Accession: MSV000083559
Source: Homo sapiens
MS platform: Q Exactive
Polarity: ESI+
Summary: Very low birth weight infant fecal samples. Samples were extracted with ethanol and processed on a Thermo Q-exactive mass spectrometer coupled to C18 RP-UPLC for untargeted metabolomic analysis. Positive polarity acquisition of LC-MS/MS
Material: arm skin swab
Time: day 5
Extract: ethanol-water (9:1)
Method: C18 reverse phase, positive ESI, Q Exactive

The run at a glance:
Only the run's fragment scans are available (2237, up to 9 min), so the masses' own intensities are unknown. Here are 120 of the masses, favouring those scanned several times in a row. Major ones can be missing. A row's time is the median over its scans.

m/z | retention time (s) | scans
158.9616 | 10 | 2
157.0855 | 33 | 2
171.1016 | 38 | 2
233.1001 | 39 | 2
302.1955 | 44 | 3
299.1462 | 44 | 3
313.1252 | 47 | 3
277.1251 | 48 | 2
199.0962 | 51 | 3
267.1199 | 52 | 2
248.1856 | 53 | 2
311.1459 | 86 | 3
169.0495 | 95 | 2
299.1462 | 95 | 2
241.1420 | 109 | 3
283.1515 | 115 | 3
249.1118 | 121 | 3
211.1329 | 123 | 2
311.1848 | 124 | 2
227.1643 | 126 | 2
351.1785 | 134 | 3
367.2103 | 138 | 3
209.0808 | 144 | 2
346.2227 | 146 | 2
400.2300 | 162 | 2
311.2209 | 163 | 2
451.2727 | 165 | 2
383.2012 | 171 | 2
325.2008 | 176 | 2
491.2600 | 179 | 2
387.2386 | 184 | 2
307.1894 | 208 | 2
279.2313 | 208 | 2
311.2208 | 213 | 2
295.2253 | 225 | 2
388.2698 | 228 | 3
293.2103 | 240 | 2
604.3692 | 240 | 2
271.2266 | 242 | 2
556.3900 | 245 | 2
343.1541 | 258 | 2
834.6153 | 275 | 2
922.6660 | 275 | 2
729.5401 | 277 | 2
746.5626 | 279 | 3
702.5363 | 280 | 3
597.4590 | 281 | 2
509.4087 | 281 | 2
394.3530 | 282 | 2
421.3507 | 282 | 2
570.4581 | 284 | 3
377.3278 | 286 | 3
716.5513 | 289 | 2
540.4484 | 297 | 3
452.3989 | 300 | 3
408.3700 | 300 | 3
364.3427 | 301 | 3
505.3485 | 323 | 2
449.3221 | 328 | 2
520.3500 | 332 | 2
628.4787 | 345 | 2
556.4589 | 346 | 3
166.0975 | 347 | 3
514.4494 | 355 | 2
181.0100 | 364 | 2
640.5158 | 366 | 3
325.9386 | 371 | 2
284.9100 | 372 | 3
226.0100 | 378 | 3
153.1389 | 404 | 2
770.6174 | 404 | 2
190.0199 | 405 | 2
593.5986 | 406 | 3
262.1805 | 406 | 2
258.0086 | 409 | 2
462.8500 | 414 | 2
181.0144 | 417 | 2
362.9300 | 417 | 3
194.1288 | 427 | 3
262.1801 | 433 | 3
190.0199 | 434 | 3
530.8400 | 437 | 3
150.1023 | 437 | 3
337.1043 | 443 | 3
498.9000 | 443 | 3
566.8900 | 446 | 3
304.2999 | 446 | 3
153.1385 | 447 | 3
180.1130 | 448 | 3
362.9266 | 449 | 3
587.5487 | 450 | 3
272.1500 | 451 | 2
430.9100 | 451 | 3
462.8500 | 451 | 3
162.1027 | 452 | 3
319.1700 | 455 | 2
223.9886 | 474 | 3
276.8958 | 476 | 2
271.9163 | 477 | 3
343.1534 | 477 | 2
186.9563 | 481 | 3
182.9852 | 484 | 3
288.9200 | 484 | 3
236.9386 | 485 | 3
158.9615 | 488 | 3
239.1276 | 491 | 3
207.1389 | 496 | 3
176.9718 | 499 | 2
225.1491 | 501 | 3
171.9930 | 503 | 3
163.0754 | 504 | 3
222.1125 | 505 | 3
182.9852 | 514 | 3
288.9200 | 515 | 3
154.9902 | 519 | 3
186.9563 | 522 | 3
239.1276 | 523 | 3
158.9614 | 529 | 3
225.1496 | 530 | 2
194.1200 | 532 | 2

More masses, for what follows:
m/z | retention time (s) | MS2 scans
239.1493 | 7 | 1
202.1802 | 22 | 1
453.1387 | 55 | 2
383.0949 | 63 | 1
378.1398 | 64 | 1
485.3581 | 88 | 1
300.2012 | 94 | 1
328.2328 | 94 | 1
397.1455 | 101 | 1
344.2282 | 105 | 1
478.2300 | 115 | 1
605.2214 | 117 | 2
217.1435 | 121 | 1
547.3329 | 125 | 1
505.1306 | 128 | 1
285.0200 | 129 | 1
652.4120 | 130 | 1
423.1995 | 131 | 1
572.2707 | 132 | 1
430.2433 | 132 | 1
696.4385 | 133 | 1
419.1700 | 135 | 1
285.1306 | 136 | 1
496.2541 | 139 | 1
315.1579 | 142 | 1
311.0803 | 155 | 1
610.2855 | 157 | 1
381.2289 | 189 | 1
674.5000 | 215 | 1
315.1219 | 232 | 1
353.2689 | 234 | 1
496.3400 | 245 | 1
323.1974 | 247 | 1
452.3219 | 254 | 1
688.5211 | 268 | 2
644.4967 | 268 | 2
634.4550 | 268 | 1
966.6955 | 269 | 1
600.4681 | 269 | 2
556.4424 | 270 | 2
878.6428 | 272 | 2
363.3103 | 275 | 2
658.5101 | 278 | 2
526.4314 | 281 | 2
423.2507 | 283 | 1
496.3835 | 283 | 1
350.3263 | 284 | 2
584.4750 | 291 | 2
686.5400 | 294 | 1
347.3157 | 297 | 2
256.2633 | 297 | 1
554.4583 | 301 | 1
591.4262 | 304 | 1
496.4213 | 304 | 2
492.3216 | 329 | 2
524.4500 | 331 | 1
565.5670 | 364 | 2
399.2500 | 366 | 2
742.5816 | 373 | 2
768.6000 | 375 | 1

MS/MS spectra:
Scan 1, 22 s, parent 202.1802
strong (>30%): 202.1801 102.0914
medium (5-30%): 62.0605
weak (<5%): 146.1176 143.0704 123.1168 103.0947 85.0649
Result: [M+H]+, C11H23NO2, CC1(C)CC(O)CC(C)(C)N1CCO, 4-Hydroxy-1-(2-hydroxyethyl)-2,2,6,6-tetramethylpiperidine [level 2] Isomers are not excluded.
Fragment ions:
202.1801: C11H24NO2+ (precursor)
146.1176: C7H16NO2+ (C4H8 lost)
123.1168: C9H15+
102.0914: C5H12NO+
85.0649: C5H9O+
62.0605: C2H8NO+

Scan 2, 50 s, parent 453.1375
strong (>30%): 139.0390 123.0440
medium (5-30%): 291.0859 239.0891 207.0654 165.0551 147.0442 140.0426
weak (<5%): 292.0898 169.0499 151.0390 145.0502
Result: Tentatively Catechin 7-O-glucopyranoside, OCC1OC(Oc2cc(O)c3c(c2)OC(c2ccc(O)c(O)c2)C(O)C3)C(O)C(O)C1O or a related isomer (C21H24O11, [M+H]+). Class: Flavonoids.
Fragment ions:
291.0859: C15H15O6+
207.0654: C11H11O4+
165.0551: C9H9O3+
147.0442: C9H7O2+
139.0390: C7H7O3+
123.0440: C7H7O2+

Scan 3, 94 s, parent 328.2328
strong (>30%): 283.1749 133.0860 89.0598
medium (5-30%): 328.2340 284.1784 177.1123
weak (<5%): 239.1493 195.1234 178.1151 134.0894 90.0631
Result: [M+NH4]+ of C14H30O7; best candidate, uncertain: CCOCCOCCOCCOCCOCCOCCO.
Ranked candidates for C14H30O7 [M+NH4]+:
63% CCOCCOCCOCCOCCOCCOCCO
37% other
Fragment ions:
328.2340: C14H34NO7+ (precursor)
283.1749: C12H27O7+ (C2H7N lost)
239.1493: C10H23O6+ (C4H11NO lost)
195.1234: C8H19O5+
177.1123: C8H17O4+
133.0860: C6H13O3+
89.0598: C4H9O2+

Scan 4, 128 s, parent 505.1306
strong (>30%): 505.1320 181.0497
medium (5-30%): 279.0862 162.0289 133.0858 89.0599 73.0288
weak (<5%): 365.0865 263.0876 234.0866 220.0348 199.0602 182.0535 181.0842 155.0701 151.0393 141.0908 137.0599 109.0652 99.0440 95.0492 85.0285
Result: Tentatively 4-Hydroxy-2-methoxyphenol 1-O-(6-O-syringoyl)glucoside, COc1cc(O)ccc1OC1OC(COC(=O)c2cc(OC)c(O)c(OC)c2)C(O)C(O)C1O or a related isomer (C22H26O12, [M+Na]+). Class: Tannins.
Ranked candidates for C22H26O12 [M+Na]+:
10% 4-Hydroxy-2-methoxyphenol 1-O-(6-O-syringoyl)glucoside, COc1cc(O)ccc1OC1OC(COC(=O)c2cc(OC)c(O)c(OC)c2)C(O)C(O)C1O
8% COc1cc(OC2OC(COC(=O)c3cc(OC)c(O)c(OC)c3)C(O)C(O)C2O)ccc1O
82% other
Fragment ions:
505.1320: C22H26NaO12+ (precursor)
199.0602: C9H11O5+
181.0842: C8H14NaO3+
181.0497: C9H9O4+
162.0289: C7H7NaO3+•
155.0701: C8H11O3+
151.0393: C8H7O3+
141.0908: C8H13O2+
137.0599: C8H9O2+
133.0858: C6H13O3+
109.0652: C7H9O+
99.0440: C5H7O2+
95.0492: C6H7O+
89.0599: C4H9O2+
85.0285: C4H5O2+
73.0288: C3H5O2+

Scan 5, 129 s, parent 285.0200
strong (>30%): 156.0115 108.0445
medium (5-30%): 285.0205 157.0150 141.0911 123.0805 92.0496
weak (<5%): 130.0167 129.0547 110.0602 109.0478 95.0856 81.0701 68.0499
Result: Formula C10H9ClN4O2S, ion [M+H]+. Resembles Sulfachloropyridazine (Nc1ccc(S(=O)(=O)Nc2ccc(Cl)nn2)cc1) but not peak for peak; possibly an isomer. Alternative with the same formula: Sulfaclozine (Nc1ccc(S(=O)(=O)Nc2cncc(Cl)n2)cc1).
Fragment ions:
285.0205: C10H10ClN4O2S+ (precursor)
156.0115: C6H6NO2S+
130.0167: C4H5ClN3+
110.0602: C6H8NO+
108.0445: C6H6NO+
92.0496: C6H6N+
68.0499: C4H6N+

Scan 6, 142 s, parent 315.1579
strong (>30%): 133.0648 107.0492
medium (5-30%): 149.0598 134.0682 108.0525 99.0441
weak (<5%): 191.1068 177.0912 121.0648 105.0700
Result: C19H22O4, [M+H]+: Platyphyllonol or an isomer (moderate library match). O=C(CCc1ccc(O)cc1)CC(O)CCc1ccc(O)cc1. (Diarylheptanoids).
Fragment ions:
133.0648: C9H9O+
121.0648: C8H9O+
107.0492: C7H7O+
105.0700: C8H9+

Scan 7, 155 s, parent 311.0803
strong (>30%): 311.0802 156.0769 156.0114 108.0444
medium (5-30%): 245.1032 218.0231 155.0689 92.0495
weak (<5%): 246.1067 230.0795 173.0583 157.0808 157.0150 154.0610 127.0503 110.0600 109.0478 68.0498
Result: Putatively Sulfadimethoxine (C12H14N4O4S, [M+H]+): COc1cc(NS(=O)(=O)c2ccc(N)cc2)nc(OC)n1 Alternative with the same formula: Sulfadoxine (COc1ncnc(NS(=O)(=O)c2ccc(N)cc2)c1OC).
Fragment ions:
311.0802: C12H15N4O4S+ (precursor)
245.1032: C12H13N4O2+ (H2O2S lost)
218.0231: C6H8N3O4S+ (C6H7N lost)
156.0769: C6H10N3O2+
156.0114: C6H6NO2S+
154.0610: C6H8N3O2+
127.0503: C5H7N2O2+
110.0600: C6H8NO+
108.0444: C6H6NO+
92.0495: C6H6N+

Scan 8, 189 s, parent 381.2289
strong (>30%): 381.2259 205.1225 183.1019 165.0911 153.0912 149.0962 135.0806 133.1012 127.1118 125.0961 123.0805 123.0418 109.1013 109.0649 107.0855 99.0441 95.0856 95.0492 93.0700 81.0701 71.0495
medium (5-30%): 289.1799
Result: A weak lead: MG 18:5;O2, C21H32O6, [M+H]+. A better scan would help confirm this.
Fragment ions:
381.2259: C21H33O6+ (precursor)
289.1799: C18H25O3+ (C3H8O3 lost)
205.1225: C13H17O2+
183.1019: C10H15O3+
165.0911: C10H13O2+
153.0912: C9H13O2+
149.0962: C10H13O+
135.0806: C9H11O+
133.1012: C10H13+
127.1118: C8H15O+
109.1013: C8H13+
109.0649: C7H9O+
107.0855: C8H11+
99.0441: C5H7O2+
95.0856: C7H11+
95.0492: C6H7O+
93.0700: C7H9+
81.0701: C6H9+
71.0495: C4H7O+

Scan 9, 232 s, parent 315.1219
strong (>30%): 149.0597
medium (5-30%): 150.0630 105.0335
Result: Likely Diethylene glycol dibenzoate, O=C(OCCOCCOC(=O)c1ccccc1)c1ccccc1 (C18H18O5, [M+H]+).
Ranked candidates for C18H18O5 [M+H]+:
84% Diethylene glycol dibenzoate, O=C(OCCOCCOC(=O)c1ccccc1)c1ccccc1
16% other
Fragment ions:
149.0597: C9H9O2+
105.0335: C7H5O+ benzoyl

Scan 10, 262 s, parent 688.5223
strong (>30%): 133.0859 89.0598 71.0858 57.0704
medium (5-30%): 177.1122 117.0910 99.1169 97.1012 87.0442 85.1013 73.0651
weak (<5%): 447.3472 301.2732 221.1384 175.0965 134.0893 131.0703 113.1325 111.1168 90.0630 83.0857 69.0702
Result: Tentatively CCCCCCCCCCCCOCCOCCOCCOCCOCCOCCOCCOCCOCCOCCOCCO or a related isomer (C34H70O12, [M+NH4]+). Class: Organooxygen compounds.
Fragment ions:
177.1122: C8H17O4+
133.0859: C6H13O3+
117.0910: C6H13O2+
111.1168: C8H15+
99.1169: C7H15+
97.1012: C7H13+
89.0598: C4H9O2+
87.0442: C4H7O2+
85.1013: C6H13+
73.0651: C4H9O+
71.0858: C5H11+
69.0702: C5H9+
57.0704: C4H9+

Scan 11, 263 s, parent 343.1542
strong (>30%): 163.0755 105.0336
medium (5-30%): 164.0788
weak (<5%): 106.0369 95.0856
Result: [M+H]+ of C20H22O5; best candidate, uncertain: Di(propylene glycol) dibenzoate, CC(COCC(C)OC(=O)c1ccccc1)OC(=O)c1ccccc1. Class: Benzene and substituted derivatives.
Ranked candidates for C20H22O5 [M+H]+:
61% Di(propylene glycol) dibenzoate, CC(COCC(C)OC(=O)c1ccccc1)OC(=O)c1ccccc1
11% 2-(2-benzoyloxypropoxy)propyl benzoate, CC(COC(=O)c1ccccc1)OCC(C)OC(=O)c1ccccc1
10% 3-(3-benzoyloxypropoxy)propyl benzoate, O=C(OCCCOCCCOC(=O)c1ccccc1)c1ccccc1
9% 2-(1-benzoyloxypropan-2-yloxy)propyl benzoate, CC(COC(=O)c1ccccc1)OC(C)COC(=O)c1ccccc1
9% other
Fragment ions:
163.0755: C10H11O2+
105.0336: C7H5O+

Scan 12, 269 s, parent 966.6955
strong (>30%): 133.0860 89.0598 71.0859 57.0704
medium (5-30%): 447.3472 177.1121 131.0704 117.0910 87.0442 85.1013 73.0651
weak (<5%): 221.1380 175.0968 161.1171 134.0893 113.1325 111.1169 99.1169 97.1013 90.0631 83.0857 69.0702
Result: Tentatively CCCCCCCCCCCCCOCCOCCOCCOCCOCCOCCOCCOCCOCCOCCOCCOCCOCCOCCOCCOCCOCCO or a related isomer (C47H96O18, [M+NH4]+).
Ranked candidates for C47H96O18 [M+NH4]+:
28% CCCCCCCCCCCCCOCCOCCOCCOCCOCCOCCOCCOCCOCCOCCOCCOCCOCCOCCOCCOCCOCCO
15% CC(C)CCCCCCCCCCOCCOCCOCCOCCOCCOCCOCCOCCOCCOCCOCCOCCOCCOCCOCCOCCOCCO
57% other
Fragment ions:
447.3472: C28H47O4+
177.1121: C8H17O4+
133.0860: C6H13O3+
131.0704: C6H11O3+
117.0910: C6H13O2+
89.0598: C4H9O2+
87.0442: C4H7O2+
85.1013: C6H13+
73.0651: C4H9O+
71.0859: C5H11+
69.0702: C5H9+
57.0704: C4H9+

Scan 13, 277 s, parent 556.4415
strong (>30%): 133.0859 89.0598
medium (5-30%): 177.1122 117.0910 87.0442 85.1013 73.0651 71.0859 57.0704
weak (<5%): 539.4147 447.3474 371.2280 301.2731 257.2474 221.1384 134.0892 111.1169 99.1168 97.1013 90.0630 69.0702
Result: [M+NH4]+ of C28H58O9; probably Octaethylene glycol monododecyl ether, CCCCCCCCCCCCOCCOCCOCCOCCOCCOCCOCCOCCO or a near isomer. Class: Organooxygen compounds.
Fragment ions:
257.2474: C16H33O2+
177.1122: C8H17O4+
133.0859: C6H13O3+
117.0910: C6H13O2+
97.1013: C7H13+
89.0598: C4H9O2+
87.0442: C4H7O2+
85.1013: C6H13+
73.0651: C4H9O+
71.0859: C5H11+
57.0704: C4H9+

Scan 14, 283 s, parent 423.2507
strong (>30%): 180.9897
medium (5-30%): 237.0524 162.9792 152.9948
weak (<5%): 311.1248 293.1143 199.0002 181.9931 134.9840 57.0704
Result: [M+H]+ of C20H39O7P; best candidate, uncertain: dibutyl 2-dibutoxyphosphorylbutanedioate, CCCCOC(=O)CC(C(=O)OCCCC)P(=O)(OCCCC)OCCCC. Class: Organic phosphonic acids and derivatives.
Ranked candidates for C20H39O7P [M+H]+:
63% dibutyl 2-dibutoxyphosphorylbutanedioate, CCCCOC(=O)CC(C(=O)OCCCC)P(=O)(OCCCC)OCCCC
37% other
Fragment ions:
237.0524: C8H14O6P+
180.9897: C4H6O6P+
162.9792: C4H4O5P+
152.9948: C3H6O5P+

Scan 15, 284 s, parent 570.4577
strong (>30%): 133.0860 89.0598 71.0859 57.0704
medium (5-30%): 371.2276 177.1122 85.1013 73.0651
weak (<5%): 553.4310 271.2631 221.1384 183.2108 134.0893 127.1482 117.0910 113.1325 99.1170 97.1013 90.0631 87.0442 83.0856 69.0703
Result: Tentatively CCCCCCCCCCCCCOCCOCCOCCOCCOCCOCCOCCOCCO or a related isomer (C29H60O9, [M+NH4]+). Class: Organooxygen compounds.
Ranked candidates for C29H60O9 [M+NH4]+:
41% CCCCCCCCCCCCCOCCOCCOCCOCCOCCOCCOCCOCCO
10% CC(C)CCCCCCCCCCOCCOCCOCCOCCOCCOCCOCCOCCO
49% other
Fragment ions:
371.2276: C16H35O9+
183.2108: C13H27+
177.1122: C8H17O4+
133.0860: C6H13O3+
117.0910: C6H13O2+
99.1170: C7H15+
89.0598: C4H9O2+
87.0442: C4H7O2+
85.1013: C6H13+
73.0651: C4H9O+
71.0859: C5H11+
57.0704: C4H9+

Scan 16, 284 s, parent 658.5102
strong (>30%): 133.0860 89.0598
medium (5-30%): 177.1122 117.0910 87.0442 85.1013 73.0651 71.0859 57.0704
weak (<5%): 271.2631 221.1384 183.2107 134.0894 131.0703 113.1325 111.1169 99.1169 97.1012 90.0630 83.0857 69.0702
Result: Tentatively C13-Alcohol-10-ethoxylate, CCCCCCCCCCCCCOCCOCCOCCOCCOCCOCCOCCOCCOCCOCCO or a related isomer (C33H68O11, [M+NH4]+). Class: Organooxygen compounds.
Ranked candidates for C33H68O11 [M+NH4]+:
38% C13-Alcohol-10-ethoxylate, CCCCCCCCCCCCCOCCOCCOCCOCCOCCOCCOCCOCCOCCOCCO
4% CC(C)CCCCCCCCCCOCCOCCOCCOCCOCCOCCOCCOCCOCCOCCO
58% other
Fragment ions:
177.1122: C8H17O4+
133.0860: C6H13O3+
117.0910: C6H13O2+
89.0598: C4H9O2+
87.0442: C4H7O2+
85.1013: C6H13+
73.0651: C4H9O+
71.0859: C5H11+
57.0704: C4H9+

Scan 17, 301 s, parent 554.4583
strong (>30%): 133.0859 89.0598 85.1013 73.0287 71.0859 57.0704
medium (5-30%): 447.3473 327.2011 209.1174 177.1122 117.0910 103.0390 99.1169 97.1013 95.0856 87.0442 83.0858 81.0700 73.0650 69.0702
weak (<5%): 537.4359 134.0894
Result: Tentatively CCCCCCCCCCCCCCCOCCOCCOCCOCCOCCOCCOCCO or a related isomer (C29H60O8, [M+NH4]+). Class: Organooxygen compounds.
Ranked candidates for C29H60O8 [M+NH4]+:
38% CCCCCCCCCCCCCCCOCCOCCOCCOCCOCCOCCOCCO
62% other
Fragment ions:
537.4359: C29H61O8+ (NH3 lost)
327.2011: C14H31O8+
209.1174: C12H17O3+
117.0910: C6H13O2+
103.0390: C4H7O3+
99.1169: C7H15+
97.1013: C7H13+
95.0856: C7H11+
87.0442: C4H7O2+
85.1013: C6H13+
83.0858: C6H11+
81.0700: C6H9+
73.0650: C4H9O+
73.0287: C3H5O2+
71.0859: C5H11+
69.0702: C5H9+
57.0704: C4H9+

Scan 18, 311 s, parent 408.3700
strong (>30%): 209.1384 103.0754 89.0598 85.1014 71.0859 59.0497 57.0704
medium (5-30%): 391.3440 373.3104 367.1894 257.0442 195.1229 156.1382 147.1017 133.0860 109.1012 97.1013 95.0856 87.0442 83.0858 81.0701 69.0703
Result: Tentatively 1-[2-[2-[2-(2-methoxyethoxy)ethoxy]ethoxy]ethoxy]tridecane, CCCCCCCCCCCCCOCCOCCOCCOCCOC or a related isomer (C22H46O5, [M+NH4]+). Class: Organooxygen compounds.
Fragment ions:
391.3440: C22H47O5+ (NH3 lost)
209.1384: C9H21O5+
195.1229: C8H19O5+
156.1382: C9H18NO+
147.1017: C7H15O3+
109.1012: C8H13+
103.0754: C5H11O2+
97.1013: C7H13+
95.0856: C7H11+
87.0442: C4H7O2+
85.1014: C6H13+
83.0858: C6H11+
81.0701: C6H9+
71.0859: C5H11+
69.0703: C5H9+
59.0497: C3H7O+
57.0704: C4H9+

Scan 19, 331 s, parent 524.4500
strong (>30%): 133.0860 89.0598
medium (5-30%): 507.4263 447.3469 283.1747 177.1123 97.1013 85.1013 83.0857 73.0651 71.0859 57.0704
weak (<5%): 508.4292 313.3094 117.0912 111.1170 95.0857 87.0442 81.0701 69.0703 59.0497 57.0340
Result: Tentatively CCCCCCCCCCCCCCCCOCCOCCOCCOCCOCCOCCO or a related isomer (C28H58O7, [M+NH4]+). Class: Organooxygen compounds.
Fragment ions:
507.4263: C28H59O7+ (NH3 lost)
283.1747: C12H27O7+
97.1013: C7H13+
87.0442: C4H7O2+
85.1013: C6H13+
83.0857: C6H11+
81.0701: C6H9+
73.0651: C4H9O+
71.0859: C5H11+
69.0703: C5H9+
59.0497: C3H7O+
57.0704: C4H9+
57.0340: C3H5O+

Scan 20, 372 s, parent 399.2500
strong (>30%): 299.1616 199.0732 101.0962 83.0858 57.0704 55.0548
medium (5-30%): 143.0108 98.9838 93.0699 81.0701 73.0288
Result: [M+H]+ of C18H39O7P: Tri(butoxyethyl)phosphate, CCCCOCCOP(=O)(OCCOCCCC)OCCOCCCC. Class: Organic phosphoric acids and derivatives.
Ranked candidates for C18H39O7P [M+H]+:
97% Tri(butoxyethyl)phosphate, CCCCOCCOP(=O)(OCCOCCCC)OCCOCCCC
3% other
Fragment ions:
299.1616: C12H28O6P+
199.0732: C6H16O5P+
143.0108: C2H8O5P+
101.0962: C6H13O+
98.9838: H4O4P+
93.0699: C7H9+
83.0858: C6H11+
81.0701: C6H9+
73.0288: C3H5O2+
57.0704: C4H9+
55.0548: C4H7+

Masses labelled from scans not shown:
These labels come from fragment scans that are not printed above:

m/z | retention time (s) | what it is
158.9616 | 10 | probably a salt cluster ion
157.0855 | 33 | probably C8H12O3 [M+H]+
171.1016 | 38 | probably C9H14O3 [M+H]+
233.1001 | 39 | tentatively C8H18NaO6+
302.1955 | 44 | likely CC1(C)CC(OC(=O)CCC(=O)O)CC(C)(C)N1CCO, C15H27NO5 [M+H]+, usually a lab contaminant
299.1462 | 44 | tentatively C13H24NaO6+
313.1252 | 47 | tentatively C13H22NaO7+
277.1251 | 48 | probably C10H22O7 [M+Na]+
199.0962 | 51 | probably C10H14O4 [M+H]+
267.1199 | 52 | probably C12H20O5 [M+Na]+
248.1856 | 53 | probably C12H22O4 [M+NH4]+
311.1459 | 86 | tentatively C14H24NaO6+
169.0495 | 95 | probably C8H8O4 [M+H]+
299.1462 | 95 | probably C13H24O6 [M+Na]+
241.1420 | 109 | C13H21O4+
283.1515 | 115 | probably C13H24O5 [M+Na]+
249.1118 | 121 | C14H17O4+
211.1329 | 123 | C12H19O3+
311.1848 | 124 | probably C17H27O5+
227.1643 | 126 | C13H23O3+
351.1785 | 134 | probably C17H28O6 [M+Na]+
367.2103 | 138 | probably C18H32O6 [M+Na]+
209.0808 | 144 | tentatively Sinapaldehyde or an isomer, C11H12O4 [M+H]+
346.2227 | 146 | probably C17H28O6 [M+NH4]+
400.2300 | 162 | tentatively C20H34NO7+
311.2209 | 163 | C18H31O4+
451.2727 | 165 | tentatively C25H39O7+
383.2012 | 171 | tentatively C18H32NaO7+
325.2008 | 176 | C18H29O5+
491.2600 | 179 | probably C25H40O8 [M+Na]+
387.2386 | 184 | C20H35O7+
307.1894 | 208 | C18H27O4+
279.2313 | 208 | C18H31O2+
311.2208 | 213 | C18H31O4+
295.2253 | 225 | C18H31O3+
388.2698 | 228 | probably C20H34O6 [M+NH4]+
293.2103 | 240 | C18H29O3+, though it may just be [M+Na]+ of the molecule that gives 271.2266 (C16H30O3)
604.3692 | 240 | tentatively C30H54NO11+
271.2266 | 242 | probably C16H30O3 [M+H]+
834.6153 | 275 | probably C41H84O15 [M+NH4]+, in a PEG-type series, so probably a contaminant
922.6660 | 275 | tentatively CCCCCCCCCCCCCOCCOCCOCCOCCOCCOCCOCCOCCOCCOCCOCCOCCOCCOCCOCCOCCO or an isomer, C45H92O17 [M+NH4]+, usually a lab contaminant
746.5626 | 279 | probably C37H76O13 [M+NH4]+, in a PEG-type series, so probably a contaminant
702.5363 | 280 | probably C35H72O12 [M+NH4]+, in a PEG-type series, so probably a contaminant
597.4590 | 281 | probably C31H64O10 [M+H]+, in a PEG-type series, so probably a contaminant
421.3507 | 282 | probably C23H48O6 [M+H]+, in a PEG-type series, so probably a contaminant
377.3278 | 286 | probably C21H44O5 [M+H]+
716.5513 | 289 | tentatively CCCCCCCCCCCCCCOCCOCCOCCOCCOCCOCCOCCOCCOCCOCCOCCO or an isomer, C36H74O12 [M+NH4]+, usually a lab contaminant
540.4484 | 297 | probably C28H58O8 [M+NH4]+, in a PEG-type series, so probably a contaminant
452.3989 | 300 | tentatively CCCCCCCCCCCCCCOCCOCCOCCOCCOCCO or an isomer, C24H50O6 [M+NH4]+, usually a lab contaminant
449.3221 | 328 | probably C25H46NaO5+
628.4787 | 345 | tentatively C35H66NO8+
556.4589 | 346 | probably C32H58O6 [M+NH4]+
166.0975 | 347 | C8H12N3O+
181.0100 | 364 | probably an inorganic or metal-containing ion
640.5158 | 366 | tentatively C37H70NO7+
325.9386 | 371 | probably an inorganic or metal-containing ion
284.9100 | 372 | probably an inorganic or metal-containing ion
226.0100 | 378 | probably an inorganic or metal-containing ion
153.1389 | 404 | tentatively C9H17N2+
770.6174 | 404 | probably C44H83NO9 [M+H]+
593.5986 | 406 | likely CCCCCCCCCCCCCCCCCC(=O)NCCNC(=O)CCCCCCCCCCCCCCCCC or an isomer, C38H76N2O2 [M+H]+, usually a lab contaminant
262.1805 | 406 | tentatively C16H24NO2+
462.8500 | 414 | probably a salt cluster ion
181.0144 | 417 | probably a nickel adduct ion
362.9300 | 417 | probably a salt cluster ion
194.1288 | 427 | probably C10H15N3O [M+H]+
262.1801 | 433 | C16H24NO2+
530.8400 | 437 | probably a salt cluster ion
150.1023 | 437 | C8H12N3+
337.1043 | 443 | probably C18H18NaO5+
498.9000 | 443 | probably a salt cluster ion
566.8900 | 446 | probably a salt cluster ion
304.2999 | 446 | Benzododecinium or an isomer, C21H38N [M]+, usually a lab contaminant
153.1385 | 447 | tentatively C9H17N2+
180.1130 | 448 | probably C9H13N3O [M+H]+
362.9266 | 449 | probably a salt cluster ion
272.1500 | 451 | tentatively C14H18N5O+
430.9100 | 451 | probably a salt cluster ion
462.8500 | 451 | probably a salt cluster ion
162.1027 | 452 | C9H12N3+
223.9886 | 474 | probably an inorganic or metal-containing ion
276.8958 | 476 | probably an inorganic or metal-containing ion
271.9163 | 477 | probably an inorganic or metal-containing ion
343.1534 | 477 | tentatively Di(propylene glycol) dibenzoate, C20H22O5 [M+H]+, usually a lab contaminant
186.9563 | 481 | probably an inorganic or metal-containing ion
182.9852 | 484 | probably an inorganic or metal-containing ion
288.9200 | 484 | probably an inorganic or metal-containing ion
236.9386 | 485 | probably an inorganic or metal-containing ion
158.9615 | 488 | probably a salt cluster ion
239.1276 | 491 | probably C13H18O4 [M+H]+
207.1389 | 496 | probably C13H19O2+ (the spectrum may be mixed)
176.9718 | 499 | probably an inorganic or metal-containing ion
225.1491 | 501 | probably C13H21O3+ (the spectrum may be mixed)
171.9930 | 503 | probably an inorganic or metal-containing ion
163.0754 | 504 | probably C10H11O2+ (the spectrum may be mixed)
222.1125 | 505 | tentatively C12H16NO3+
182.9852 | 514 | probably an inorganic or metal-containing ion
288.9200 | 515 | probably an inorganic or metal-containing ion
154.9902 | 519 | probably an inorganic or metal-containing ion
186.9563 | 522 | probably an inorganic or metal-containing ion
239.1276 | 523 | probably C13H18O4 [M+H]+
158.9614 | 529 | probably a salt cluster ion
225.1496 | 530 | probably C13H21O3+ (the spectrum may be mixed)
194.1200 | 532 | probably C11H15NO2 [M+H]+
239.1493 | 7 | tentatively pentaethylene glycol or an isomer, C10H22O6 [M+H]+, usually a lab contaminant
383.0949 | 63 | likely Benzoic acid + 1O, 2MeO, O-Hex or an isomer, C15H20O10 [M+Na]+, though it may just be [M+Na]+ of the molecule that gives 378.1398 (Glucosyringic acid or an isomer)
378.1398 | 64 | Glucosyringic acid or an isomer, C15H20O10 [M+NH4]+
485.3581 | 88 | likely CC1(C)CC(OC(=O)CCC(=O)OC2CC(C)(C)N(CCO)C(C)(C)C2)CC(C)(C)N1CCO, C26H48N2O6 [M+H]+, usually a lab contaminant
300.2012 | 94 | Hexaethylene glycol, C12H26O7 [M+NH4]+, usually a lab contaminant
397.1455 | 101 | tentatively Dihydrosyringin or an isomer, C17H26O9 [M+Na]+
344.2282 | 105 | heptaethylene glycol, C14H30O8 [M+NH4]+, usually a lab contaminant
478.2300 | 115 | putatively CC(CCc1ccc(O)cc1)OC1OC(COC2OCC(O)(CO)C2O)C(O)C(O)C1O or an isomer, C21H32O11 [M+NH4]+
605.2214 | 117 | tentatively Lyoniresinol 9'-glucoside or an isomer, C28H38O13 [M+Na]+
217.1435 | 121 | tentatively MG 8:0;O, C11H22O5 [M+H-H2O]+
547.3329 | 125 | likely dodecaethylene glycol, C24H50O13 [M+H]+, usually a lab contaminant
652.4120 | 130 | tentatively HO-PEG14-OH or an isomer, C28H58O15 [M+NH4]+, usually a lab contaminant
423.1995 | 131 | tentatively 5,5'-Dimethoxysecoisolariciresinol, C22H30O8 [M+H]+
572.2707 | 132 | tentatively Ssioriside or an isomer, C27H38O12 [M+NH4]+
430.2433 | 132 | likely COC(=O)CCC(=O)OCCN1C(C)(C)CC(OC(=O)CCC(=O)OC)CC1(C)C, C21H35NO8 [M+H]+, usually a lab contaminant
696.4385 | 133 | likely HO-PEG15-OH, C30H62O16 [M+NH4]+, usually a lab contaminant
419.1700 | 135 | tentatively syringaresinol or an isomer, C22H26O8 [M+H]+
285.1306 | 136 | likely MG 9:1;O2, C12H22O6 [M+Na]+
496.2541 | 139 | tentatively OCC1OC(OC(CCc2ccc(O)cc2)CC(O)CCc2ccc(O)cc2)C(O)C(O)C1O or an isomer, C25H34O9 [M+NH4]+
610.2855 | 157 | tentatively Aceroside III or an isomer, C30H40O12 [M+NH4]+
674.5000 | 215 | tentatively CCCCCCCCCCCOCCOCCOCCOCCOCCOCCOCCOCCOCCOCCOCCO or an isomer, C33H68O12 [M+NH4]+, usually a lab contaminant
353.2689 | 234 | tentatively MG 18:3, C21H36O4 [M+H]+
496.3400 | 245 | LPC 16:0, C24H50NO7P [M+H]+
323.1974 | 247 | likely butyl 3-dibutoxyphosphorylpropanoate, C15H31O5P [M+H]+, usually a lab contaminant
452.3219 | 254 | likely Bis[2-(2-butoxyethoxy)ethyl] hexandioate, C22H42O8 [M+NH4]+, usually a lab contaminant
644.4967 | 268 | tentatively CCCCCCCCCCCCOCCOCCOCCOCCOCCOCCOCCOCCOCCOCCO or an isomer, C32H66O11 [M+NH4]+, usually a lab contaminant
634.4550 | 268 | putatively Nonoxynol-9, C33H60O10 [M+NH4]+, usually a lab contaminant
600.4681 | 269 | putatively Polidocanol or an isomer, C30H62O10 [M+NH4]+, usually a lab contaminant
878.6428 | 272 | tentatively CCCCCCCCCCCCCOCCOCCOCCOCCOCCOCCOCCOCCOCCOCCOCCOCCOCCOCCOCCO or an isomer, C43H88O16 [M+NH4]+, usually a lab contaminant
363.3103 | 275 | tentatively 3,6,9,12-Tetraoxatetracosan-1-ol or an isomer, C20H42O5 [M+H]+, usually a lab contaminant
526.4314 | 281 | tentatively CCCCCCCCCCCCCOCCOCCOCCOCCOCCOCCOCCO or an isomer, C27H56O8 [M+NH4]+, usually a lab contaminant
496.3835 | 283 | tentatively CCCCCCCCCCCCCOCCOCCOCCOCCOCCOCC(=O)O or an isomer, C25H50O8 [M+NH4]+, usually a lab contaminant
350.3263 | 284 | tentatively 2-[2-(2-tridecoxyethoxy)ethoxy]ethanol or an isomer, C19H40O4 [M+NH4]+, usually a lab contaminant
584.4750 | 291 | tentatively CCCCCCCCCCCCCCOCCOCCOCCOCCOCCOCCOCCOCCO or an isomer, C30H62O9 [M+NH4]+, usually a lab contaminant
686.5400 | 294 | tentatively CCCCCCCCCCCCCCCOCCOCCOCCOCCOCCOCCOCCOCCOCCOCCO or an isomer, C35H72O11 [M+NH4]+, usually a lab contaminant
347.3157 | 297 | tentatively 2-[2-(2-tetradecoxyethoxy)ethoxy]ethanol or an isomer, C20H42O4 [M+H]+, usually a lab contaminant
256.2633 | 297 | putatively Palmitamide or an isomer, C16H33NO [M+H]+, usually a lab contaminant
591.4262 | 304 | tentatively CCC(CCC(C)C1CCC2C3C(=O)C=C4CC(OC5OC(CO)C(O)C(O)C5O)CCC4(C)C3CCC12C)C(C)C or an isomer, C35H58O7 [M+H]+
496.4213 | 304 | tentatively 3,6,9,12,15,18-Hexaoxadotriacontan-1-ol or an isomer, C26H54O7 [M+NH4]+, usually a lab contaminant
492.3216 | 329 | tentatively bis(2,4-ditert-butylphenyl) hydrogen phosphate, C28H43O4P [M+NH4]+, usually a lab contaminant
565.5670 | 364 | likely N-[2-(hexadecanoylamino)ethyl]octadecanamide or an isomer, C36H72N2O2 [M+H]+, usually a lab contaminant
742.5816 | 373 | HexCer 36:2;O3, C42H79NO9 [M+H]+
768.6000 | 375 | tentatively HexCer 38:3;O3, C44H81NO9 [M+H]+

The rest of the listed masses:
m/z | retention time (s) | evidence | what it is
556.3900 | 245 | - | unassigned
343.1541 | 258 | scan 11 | tentatively Di(propylene glycol) dibenzoate, C20H22O5 [M+H]+, usually a lab contaminant
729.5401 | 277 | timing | probably [M+H]+ of the molecule that gives 746.5626 (C37H76O13), in a PEG-type series, so probably a contaminant
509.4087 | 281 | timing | probably [M+H]+ of the molecule that gives 526.4314 (tentatively CCCCCCCCCCCCCOCCOCCOCCOCCOCCOCCOCCO or an isomer), usually a lab contaminant
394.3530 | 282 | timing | probably [M+NH4]+ of the molecule that gives 377.3278 (C21H44O5)
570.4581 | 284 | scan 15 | tentatively CCCCCCCCCCCCCOCCOCCOCCOCCOCCOCCOCCOCCO or an isomer, C29H60O9 [M+NH4]+, usually a lab contaminant
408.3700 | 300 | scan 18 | tentatively 1-[2-[2-[2-(2-methoxyethoxy)ethoxy]ethoxy]ethoxy]tridecane or an isomer, C22H46O5 [M+NH4]+, usually a lab contaminant
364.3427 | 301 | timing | probably [M+NH4]+ of the molecule that gives 347.3157 (tentatively 2-[2-(2-tetradecoxyethoxy)ethoxy]ethanol or an isomer), usually a lab contaminant
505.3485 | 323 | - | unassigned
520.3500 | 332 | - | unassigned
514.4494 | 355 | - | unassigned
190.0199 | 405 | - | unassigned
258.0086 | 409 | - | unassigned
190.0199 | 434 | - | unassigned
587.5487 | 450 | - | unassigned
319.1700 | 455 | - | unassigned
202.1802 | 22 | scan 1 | putatively 4-Hydroxy-1-(2-hydroxyethyl)-2,2,6,6-tetramethylpiperidine, C11H23NO2 [M+H]+, usually a lab contaminant
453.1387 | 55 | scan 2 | tentatively Catechin 7-O-glucopyranoside or an isomer, C21H24O11 [M+H]+
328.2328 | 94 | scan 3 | tentatively CCOCCOCCOCCOCCOCCOCCO, C14H30O7 [M+NH4]+, usually a lab contaminant
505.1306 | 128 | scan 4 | tentatively 4-Hydroxy-2-methoxyphenol 1-O-(6-O-syringoyl)glucoside or an isomer, C22H26O12 [M+Na]+
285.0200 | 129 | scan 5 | tentatively Sulfachloropyridazine or an isomer, C10H9ClN4O2S [M+H]+, often an added standard
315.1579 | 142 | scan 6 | tentatively Platyphyllonol or an isomer, C19H22O4 [M+H]+
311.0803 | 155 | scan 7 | putatively Sulfadimethoxine or an isomer, C12H14N4O4S [M+H]+, often an added standard
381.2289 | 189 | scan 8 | tentatively MG 18:5;O2, C21H32O6 [M+H]+
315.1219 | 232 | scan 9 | likely Diethylene glycol dibenzoate, C18H18O5 [M+H]+, usually a lab contaminant
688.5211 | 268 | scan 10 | tentatively CCCCCCCCCCCCOCCOCCOCCOCCOCCOCCOCCOCCOCCOCCOCCO or an isomer, C34H70O12 [M+NH4]+, usually a lab contaminant
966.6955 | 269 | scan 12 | tentatively CCCCCCCCCCCCCOCCOCCOCCOCCOCCOCCOCCOCCOCCOCCOCCOCCOCCOCCOCCOCCOCCO or an isomer, C47H96O18 [M+NH4]+, usually a lab contaminant
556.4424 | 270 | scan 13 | likely Octaethylene glycol monododecyl ether or an isomer, C28H58O9 [M+NH4]+, usually a lab contaminant
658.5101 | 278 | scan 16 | tentatively C13-Alcohol-10-ethoxylate or an isomer, C33H68O11 [M+NH4]+, usually a lab contaminant
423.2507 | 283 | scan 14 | tentatively dibutyl 2-dibutoxyphosphorylbutanedioate, C20H39O7P [M+H]+, usually a lab contaminant
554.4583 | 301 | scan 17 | tentatively CCCCCCCCCCCCCCCOCCOCCOCCOCCOCCOCCOCCO or an isomer, C29H60O8 [M+NH4]+, usually a lab contaminant
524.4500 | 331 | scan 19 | tentatively CCCCCCCCCCCCCCCCOCCOCCOCCOCCOCCOCCO or an isomer, C28H58O7 [M+NH4]+, usually a lab contaminant
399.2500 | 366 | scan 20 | Tri(butoxyethyl)phosphate, C18H39O7P [M+H]+, usually a lab contaminant

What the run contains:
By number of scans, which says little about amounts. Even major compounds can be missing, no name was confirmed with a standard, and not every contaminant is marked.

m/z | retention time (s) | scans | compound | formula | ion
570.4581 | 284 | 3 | tentatively CCCCCCCCCCCCCOCCOCCOCCOCCOCCOCCOCCOCCO or an isomer, usually a lab contaminant | C29H60O9 | [M+NH4]+
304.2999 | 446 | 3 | Benzododecinium or an isomer, usually a lab contaminant | C21H38N | [M]+
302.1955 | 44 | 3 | likely CC1(C)CC(OC(=O)CCC(=O)O)CC(C)(C)N1CCO, usually a lab contaminant | C15H27NO5 | [M+H]+
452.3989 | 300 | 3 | tentatively CCCCCCCCCCCCCCOCCOCCOCCOCCOCCO or an isomer, usually a lab contaminant | C24H50O6 | [M+NH4]+
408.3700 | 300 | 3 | tentatively 1-[2-[2-[2-(2-methoxyethoxy)ethoxy]ethoxy]ethoxy]tridecane or an isomer, usually a lab contaminant | C22H46O5 | [M+NH4]+
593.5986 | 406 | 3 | likely CCCCCCCCCCCCCCCCCC(=O)NCCNC(=O)CCCCCCCCCCCCCCCCC or an isomer, usually a lab contaminant | C38H76N2O2 | [M+H]+
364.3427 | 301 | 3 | tentatively 2-[2-(2-tetradecoxyethoxy)ethoxy]ethanol or an isomer, usually a lab contaminant | C20H42O4 | probably [M+NH4]+
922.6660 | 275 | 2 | tentatively CCCCCCCCCCCCCOCCOCCOCCOCCOCCOCCOCCOCCOCCOCCOCCOCCOCCOCCOCCOCCO or an isomer, usually a lab contaminant | C45H92O17 | [M+NH4]+
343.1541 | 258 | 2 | tentatively Di(propylene glycol) dibenzoate, usually a lab contaminant | C20H22O5 | [M+H]+
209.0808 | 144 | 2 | tentatively Sinapaldehyde or an isomer | C11H12O4 | [M+H]+
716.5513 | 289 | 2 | tentatively CCCCCCCCCCCCCCOCCOCCOCCOCCOCCOCCOCCOCCOCCOCCOCCO or an isomer, usually a lab contaminant | C36H74O12 | [M+NH4]+
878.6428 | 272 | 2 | tentatively CCCCCCCCCCCCCOCCOCCOCCOCCOCCOCCOCCOCCOCCOCCOCCOCCOCCOCCOCCO or an isomer, usually a lab contaminant | C43H88O16 | [M+NH4]+
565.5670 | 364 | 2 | likely N-[2-(hexadecanoylamino)ethyl]octadecanamide or an isomer, usually a lab contaminant | C36H72N2O2 | [M+H]+
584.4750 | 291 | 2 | tentatively CCCCCCCCCCCCCCOCCOCCOCCOCCOCCOCCOCCOCCO or an isomer, usually a lab contaminant | C30H62O9 | [M+NH4]+
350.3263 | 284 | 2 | tentatively 2-[2-(2-tridecoxyethoxy)ethoxy]ethanol or an isomer, usually a lab contaminant | C19H40O4 | [M+NH4]+
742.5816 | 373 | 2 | HexCer 36:2;O3 | C42H79NO9 | [M+H]+
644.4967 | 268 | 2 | tentatively CCCCCCCCCCCCOCCOCCOCCOCCOCCOCCOCCOCCOCCOCCO or an isomer, usually a lab contaminant | C32H66O11 | [M+NH4]+
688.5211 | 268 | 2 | tentatively CCCCCCCCCCCCOCCOCCOCCOCCOCCOCCOCCOCCOCCOCCOCCO or an isomer, usually a lab contaminant | C34H70O12 | [M+NH4]+
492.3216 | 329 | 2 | tentatively bis(2,4-ditert-butylphenyl) hydrogen phosphate, usually a lab contaminant | C28H43O4P | [M+NH4]+
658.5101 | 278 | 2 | tentatively C13-Alcohol-10-ethoxylate or an isomer, usually a lab contaminant | C33H68O11 | [M+NH4]+
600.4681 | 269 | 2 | putatively Polidocanol or an isomer, usually a lab contaminant | C30H62O10 | [M+NH4]+
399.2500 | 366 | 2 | Tri(butoxyethyl)phosphate, usually a lab contaminant | C18H39O7P | [M+H]+
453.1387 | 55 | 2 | tentatively Catechin 7-O-glucopyranoside or an isomer | C21H24O11 | [M+H]+
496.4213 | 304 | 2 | tentatively 3,6,9,12,15,18-Hexaoxadotriacontan-1-ol or an isomer, usually a lab contaminant | C26H54O7 | [M+NH4]+
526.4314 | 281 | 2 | tentatively CCCCCCCCCCCCCOCCOCCOCCOCCOCCOCCOCCO or an isomer, usually a lab contaminant | C27H56O8 | [M+NH4]+
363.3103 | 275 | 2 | tentatively 3,6,9,12-Tetraoxatetracosan-1-ol or an isomer, usually a lab contaminant | C20H42O5 | [M+H]+
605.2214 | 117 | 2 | tentatively Lyoniresinol 9'-glucoside or an isomer | C28H38O13 | [M+Na]+
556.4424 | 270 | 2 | likely Octaethylene glycol monododecyl ether or an isomer, usually a lab contaminant | C28H58O9 | [M+NH4]+
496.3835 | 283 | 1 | tentatively CCCCCCCCCCCCCOCCOCCOCCOCCOCCOCC(=O)O or an isomer, usually a lab contaminant | C25H50O8 | [M+NH4]+
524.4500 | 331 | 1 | tentatively CCCCCCCCCCCCCCCCOCCOCCOCCOCCOCCOCCO or an isomer, usually a lab contaminant | C28H58O7 | [M+NH4]+
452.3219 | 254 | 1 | likely Bis[2-(2-butoxyethoxy)ethyl] hexandioate, usually a lab contaminant | C22H42O8 | [M+NH4]+
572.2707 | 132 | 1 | tentatively Ssioriside or an isomer | C27H38O12 | [M+NH4]+
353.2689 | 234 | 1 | tentatively MG 18:3 | C21H36O4 | [M+H]+
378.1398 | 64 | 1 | Glucosyringic acid or an isomer | C15H20O10 | [M+NH4]+
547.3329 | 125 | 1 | likely dodecaethylene glycol, usually a lab contaminant | C24H50O13 | [M+H]+
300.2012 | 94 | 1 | Hexaethylene glycol, usually a lab contaminant | C12H26O7 | [M+NH4]+
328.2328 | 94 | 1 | tentatively CCOCCOCCOCCOCCOCCOCCO, usually a lab contaminant | C14H30O7 | [M+NH4]+
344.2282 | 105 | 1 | heptaethylene glycol, usually a lab contaminant | C14H30O8 | [M+NH4]+
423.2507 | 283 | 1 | tentatively dibutyl 2-dibutoxyphosphorylbutanedioate, usually a lab contaminant | C20H39O7P | [M+H]+
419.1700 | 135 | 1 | tentatively syringaresinol or an isomer | C22H26O8 | [M+H]+
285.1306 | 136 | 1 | likely MG 9:1;O2 | C12H22O6 | [M+Na]+
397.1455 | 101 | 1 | tentatively Dihydrosyringin or an isomer | C17H26O9 | [M+Na]+
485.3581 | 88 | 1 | likely CC1(C)CC(OC(=O)CCC(=O)OC2CC(C)(C)N(CCO)C(C)(C)C2)CC(C)(C)N1CCO, usually a lab contaminant | C26H48N2O6 | [M+H]+
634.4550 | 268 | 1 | putatively Nonoxynol-9, usually a lab contaminant | C33H60O10 | [M+NH4]+
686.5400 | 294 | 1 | tentatively CCCCCCCCCCCCCCCOCCOCCOCCOCCOCCOCCOCCOCCOCCOCCO or an isomer, usually a lab contaminant | C35H72O11 | [M+NH4]+
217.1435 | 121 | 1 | tentatively MG 8:0;O | C11H22O5 | [M+H-H2O]+
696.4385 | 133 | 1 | likely HO-PEG15-OH, usually a lab contaminant | C30H62O16 | [M+NH4]+
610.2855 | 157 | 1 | tentatively Aceroside III or an isomer | C30H40O12 | [M+NH4]+
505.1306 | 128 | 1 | tentatively 4-Hydroxy-2-methoxyphenol 1-O-(6-O-syringoyl)glucoside or an isomer | C22H26O12 | [M+Na]+
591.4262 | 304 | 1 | tentatively CCC(CCC(C)C1CCC2C3C(=O)C=C4CC(OC5OC(CO)C(O)C(O)C5O)CCC4(C)C3CCC12C)C(C)C or an isomer | C35H58O7 | [M+H]+
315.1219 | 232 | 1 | likely Diethylene glycol dibenzoate, usually a lab contaminant | C18H18O5 | [M+H]+
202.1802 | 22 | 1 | putatively 4-Hydroxy-1-(2-hydroxyethyl)-2,2,6,6-tetramethylpiperidine, usually a lab contaminant | C11H23NO2 | [M+H]+
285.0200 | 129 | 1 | tentatively Sulfachloropyridazine or an isomer, often an added standard | C10H9ClN4O2S | [M+H]+
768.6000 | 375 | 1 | tentatively HexCer 38:3;O3 | C44H81NO9 | [M+H]+
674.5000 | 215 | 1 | tentatively CCCCCCCCCCCOCCOCCOCCOCCOCCOCCOCCOCCOCCOCCOCCO or an isomer, usually a lab contaminant | C33H68O12 | [M+NH4]+
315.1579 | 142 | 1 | tentatively Platyphyllonol or an isomer | C19H22O4 | [M+H]+
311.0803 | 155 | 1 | putatively Sulfadimethoxine or an isomer, often an added standard | C12H14N4O4S | [M+H]+
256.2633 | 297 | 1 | putatively Palmitamide or an isomer, usually a lab contaminant | C16H33NO | [M+H]+
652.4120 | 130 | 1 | tentatively HO-PEG14-OH or an isomer, usually a lab contaminant | C28H58O15 | [M+NH4]+
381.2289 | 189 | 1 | tentatively MG 18:5;O2 | C21H32O6 | [M+H]+
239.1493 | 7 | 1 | tentatively pentaethylene glycol or an isomer, usually a lab contaminant | C10H22O6 | [M+H]+
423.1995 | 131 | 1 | tentatively 5,5'-Dimethoxysecoisolariciresinol | C22H30O8 | [M+H]+
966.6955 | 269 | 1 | tentatively CCCCCCCCCCCCCOCCOCCOCCOCCOCCOCCOCCOCCOCCOCCOCCOCCOCCOCCOCCOCCOCCO or an isomer, usually a lab contaminant | C47H96O18 | [M+NH4]+
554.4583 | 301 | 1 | tentatively CCCCCCCCCCCCCCCOCCOCCOCCOCCOCCOCCOCCO or an isomer, usually a lab contaminant | C29H60O8 | [M+NH4]+
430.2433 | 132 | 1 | likely COC(=O)CCC(=O)OCCN1C(C)(C)CC(OC(=O)CCC(=O)OC)CC1(C)C, usually a lab contaminant | C21H35NO8 | [M+H]+
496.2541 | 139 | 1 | tentatively OCC1OC(OC(CCc2ccc(O)cc2)CC(O)CCc2ccc(O)cc2)C(O)C(O)C1O or an isomer | C25H34O9 | [M+NH4]+
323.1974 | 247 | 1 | likely butyl 3-dibutoxyphosphorylpropanoate, usually a lab contaminant | C15H31O5P | [M+H]+
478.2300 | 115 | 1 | putatively CC(CCc1ccc(O)cc1)OC1OC(COC2OCC(O)(CO)C2O)C(O)C(O)C1O or an isomer | C21H32O11 | [M+NH4]+
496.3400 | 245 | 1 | LPC 16:0 | C24H50NO7P | [M+H]+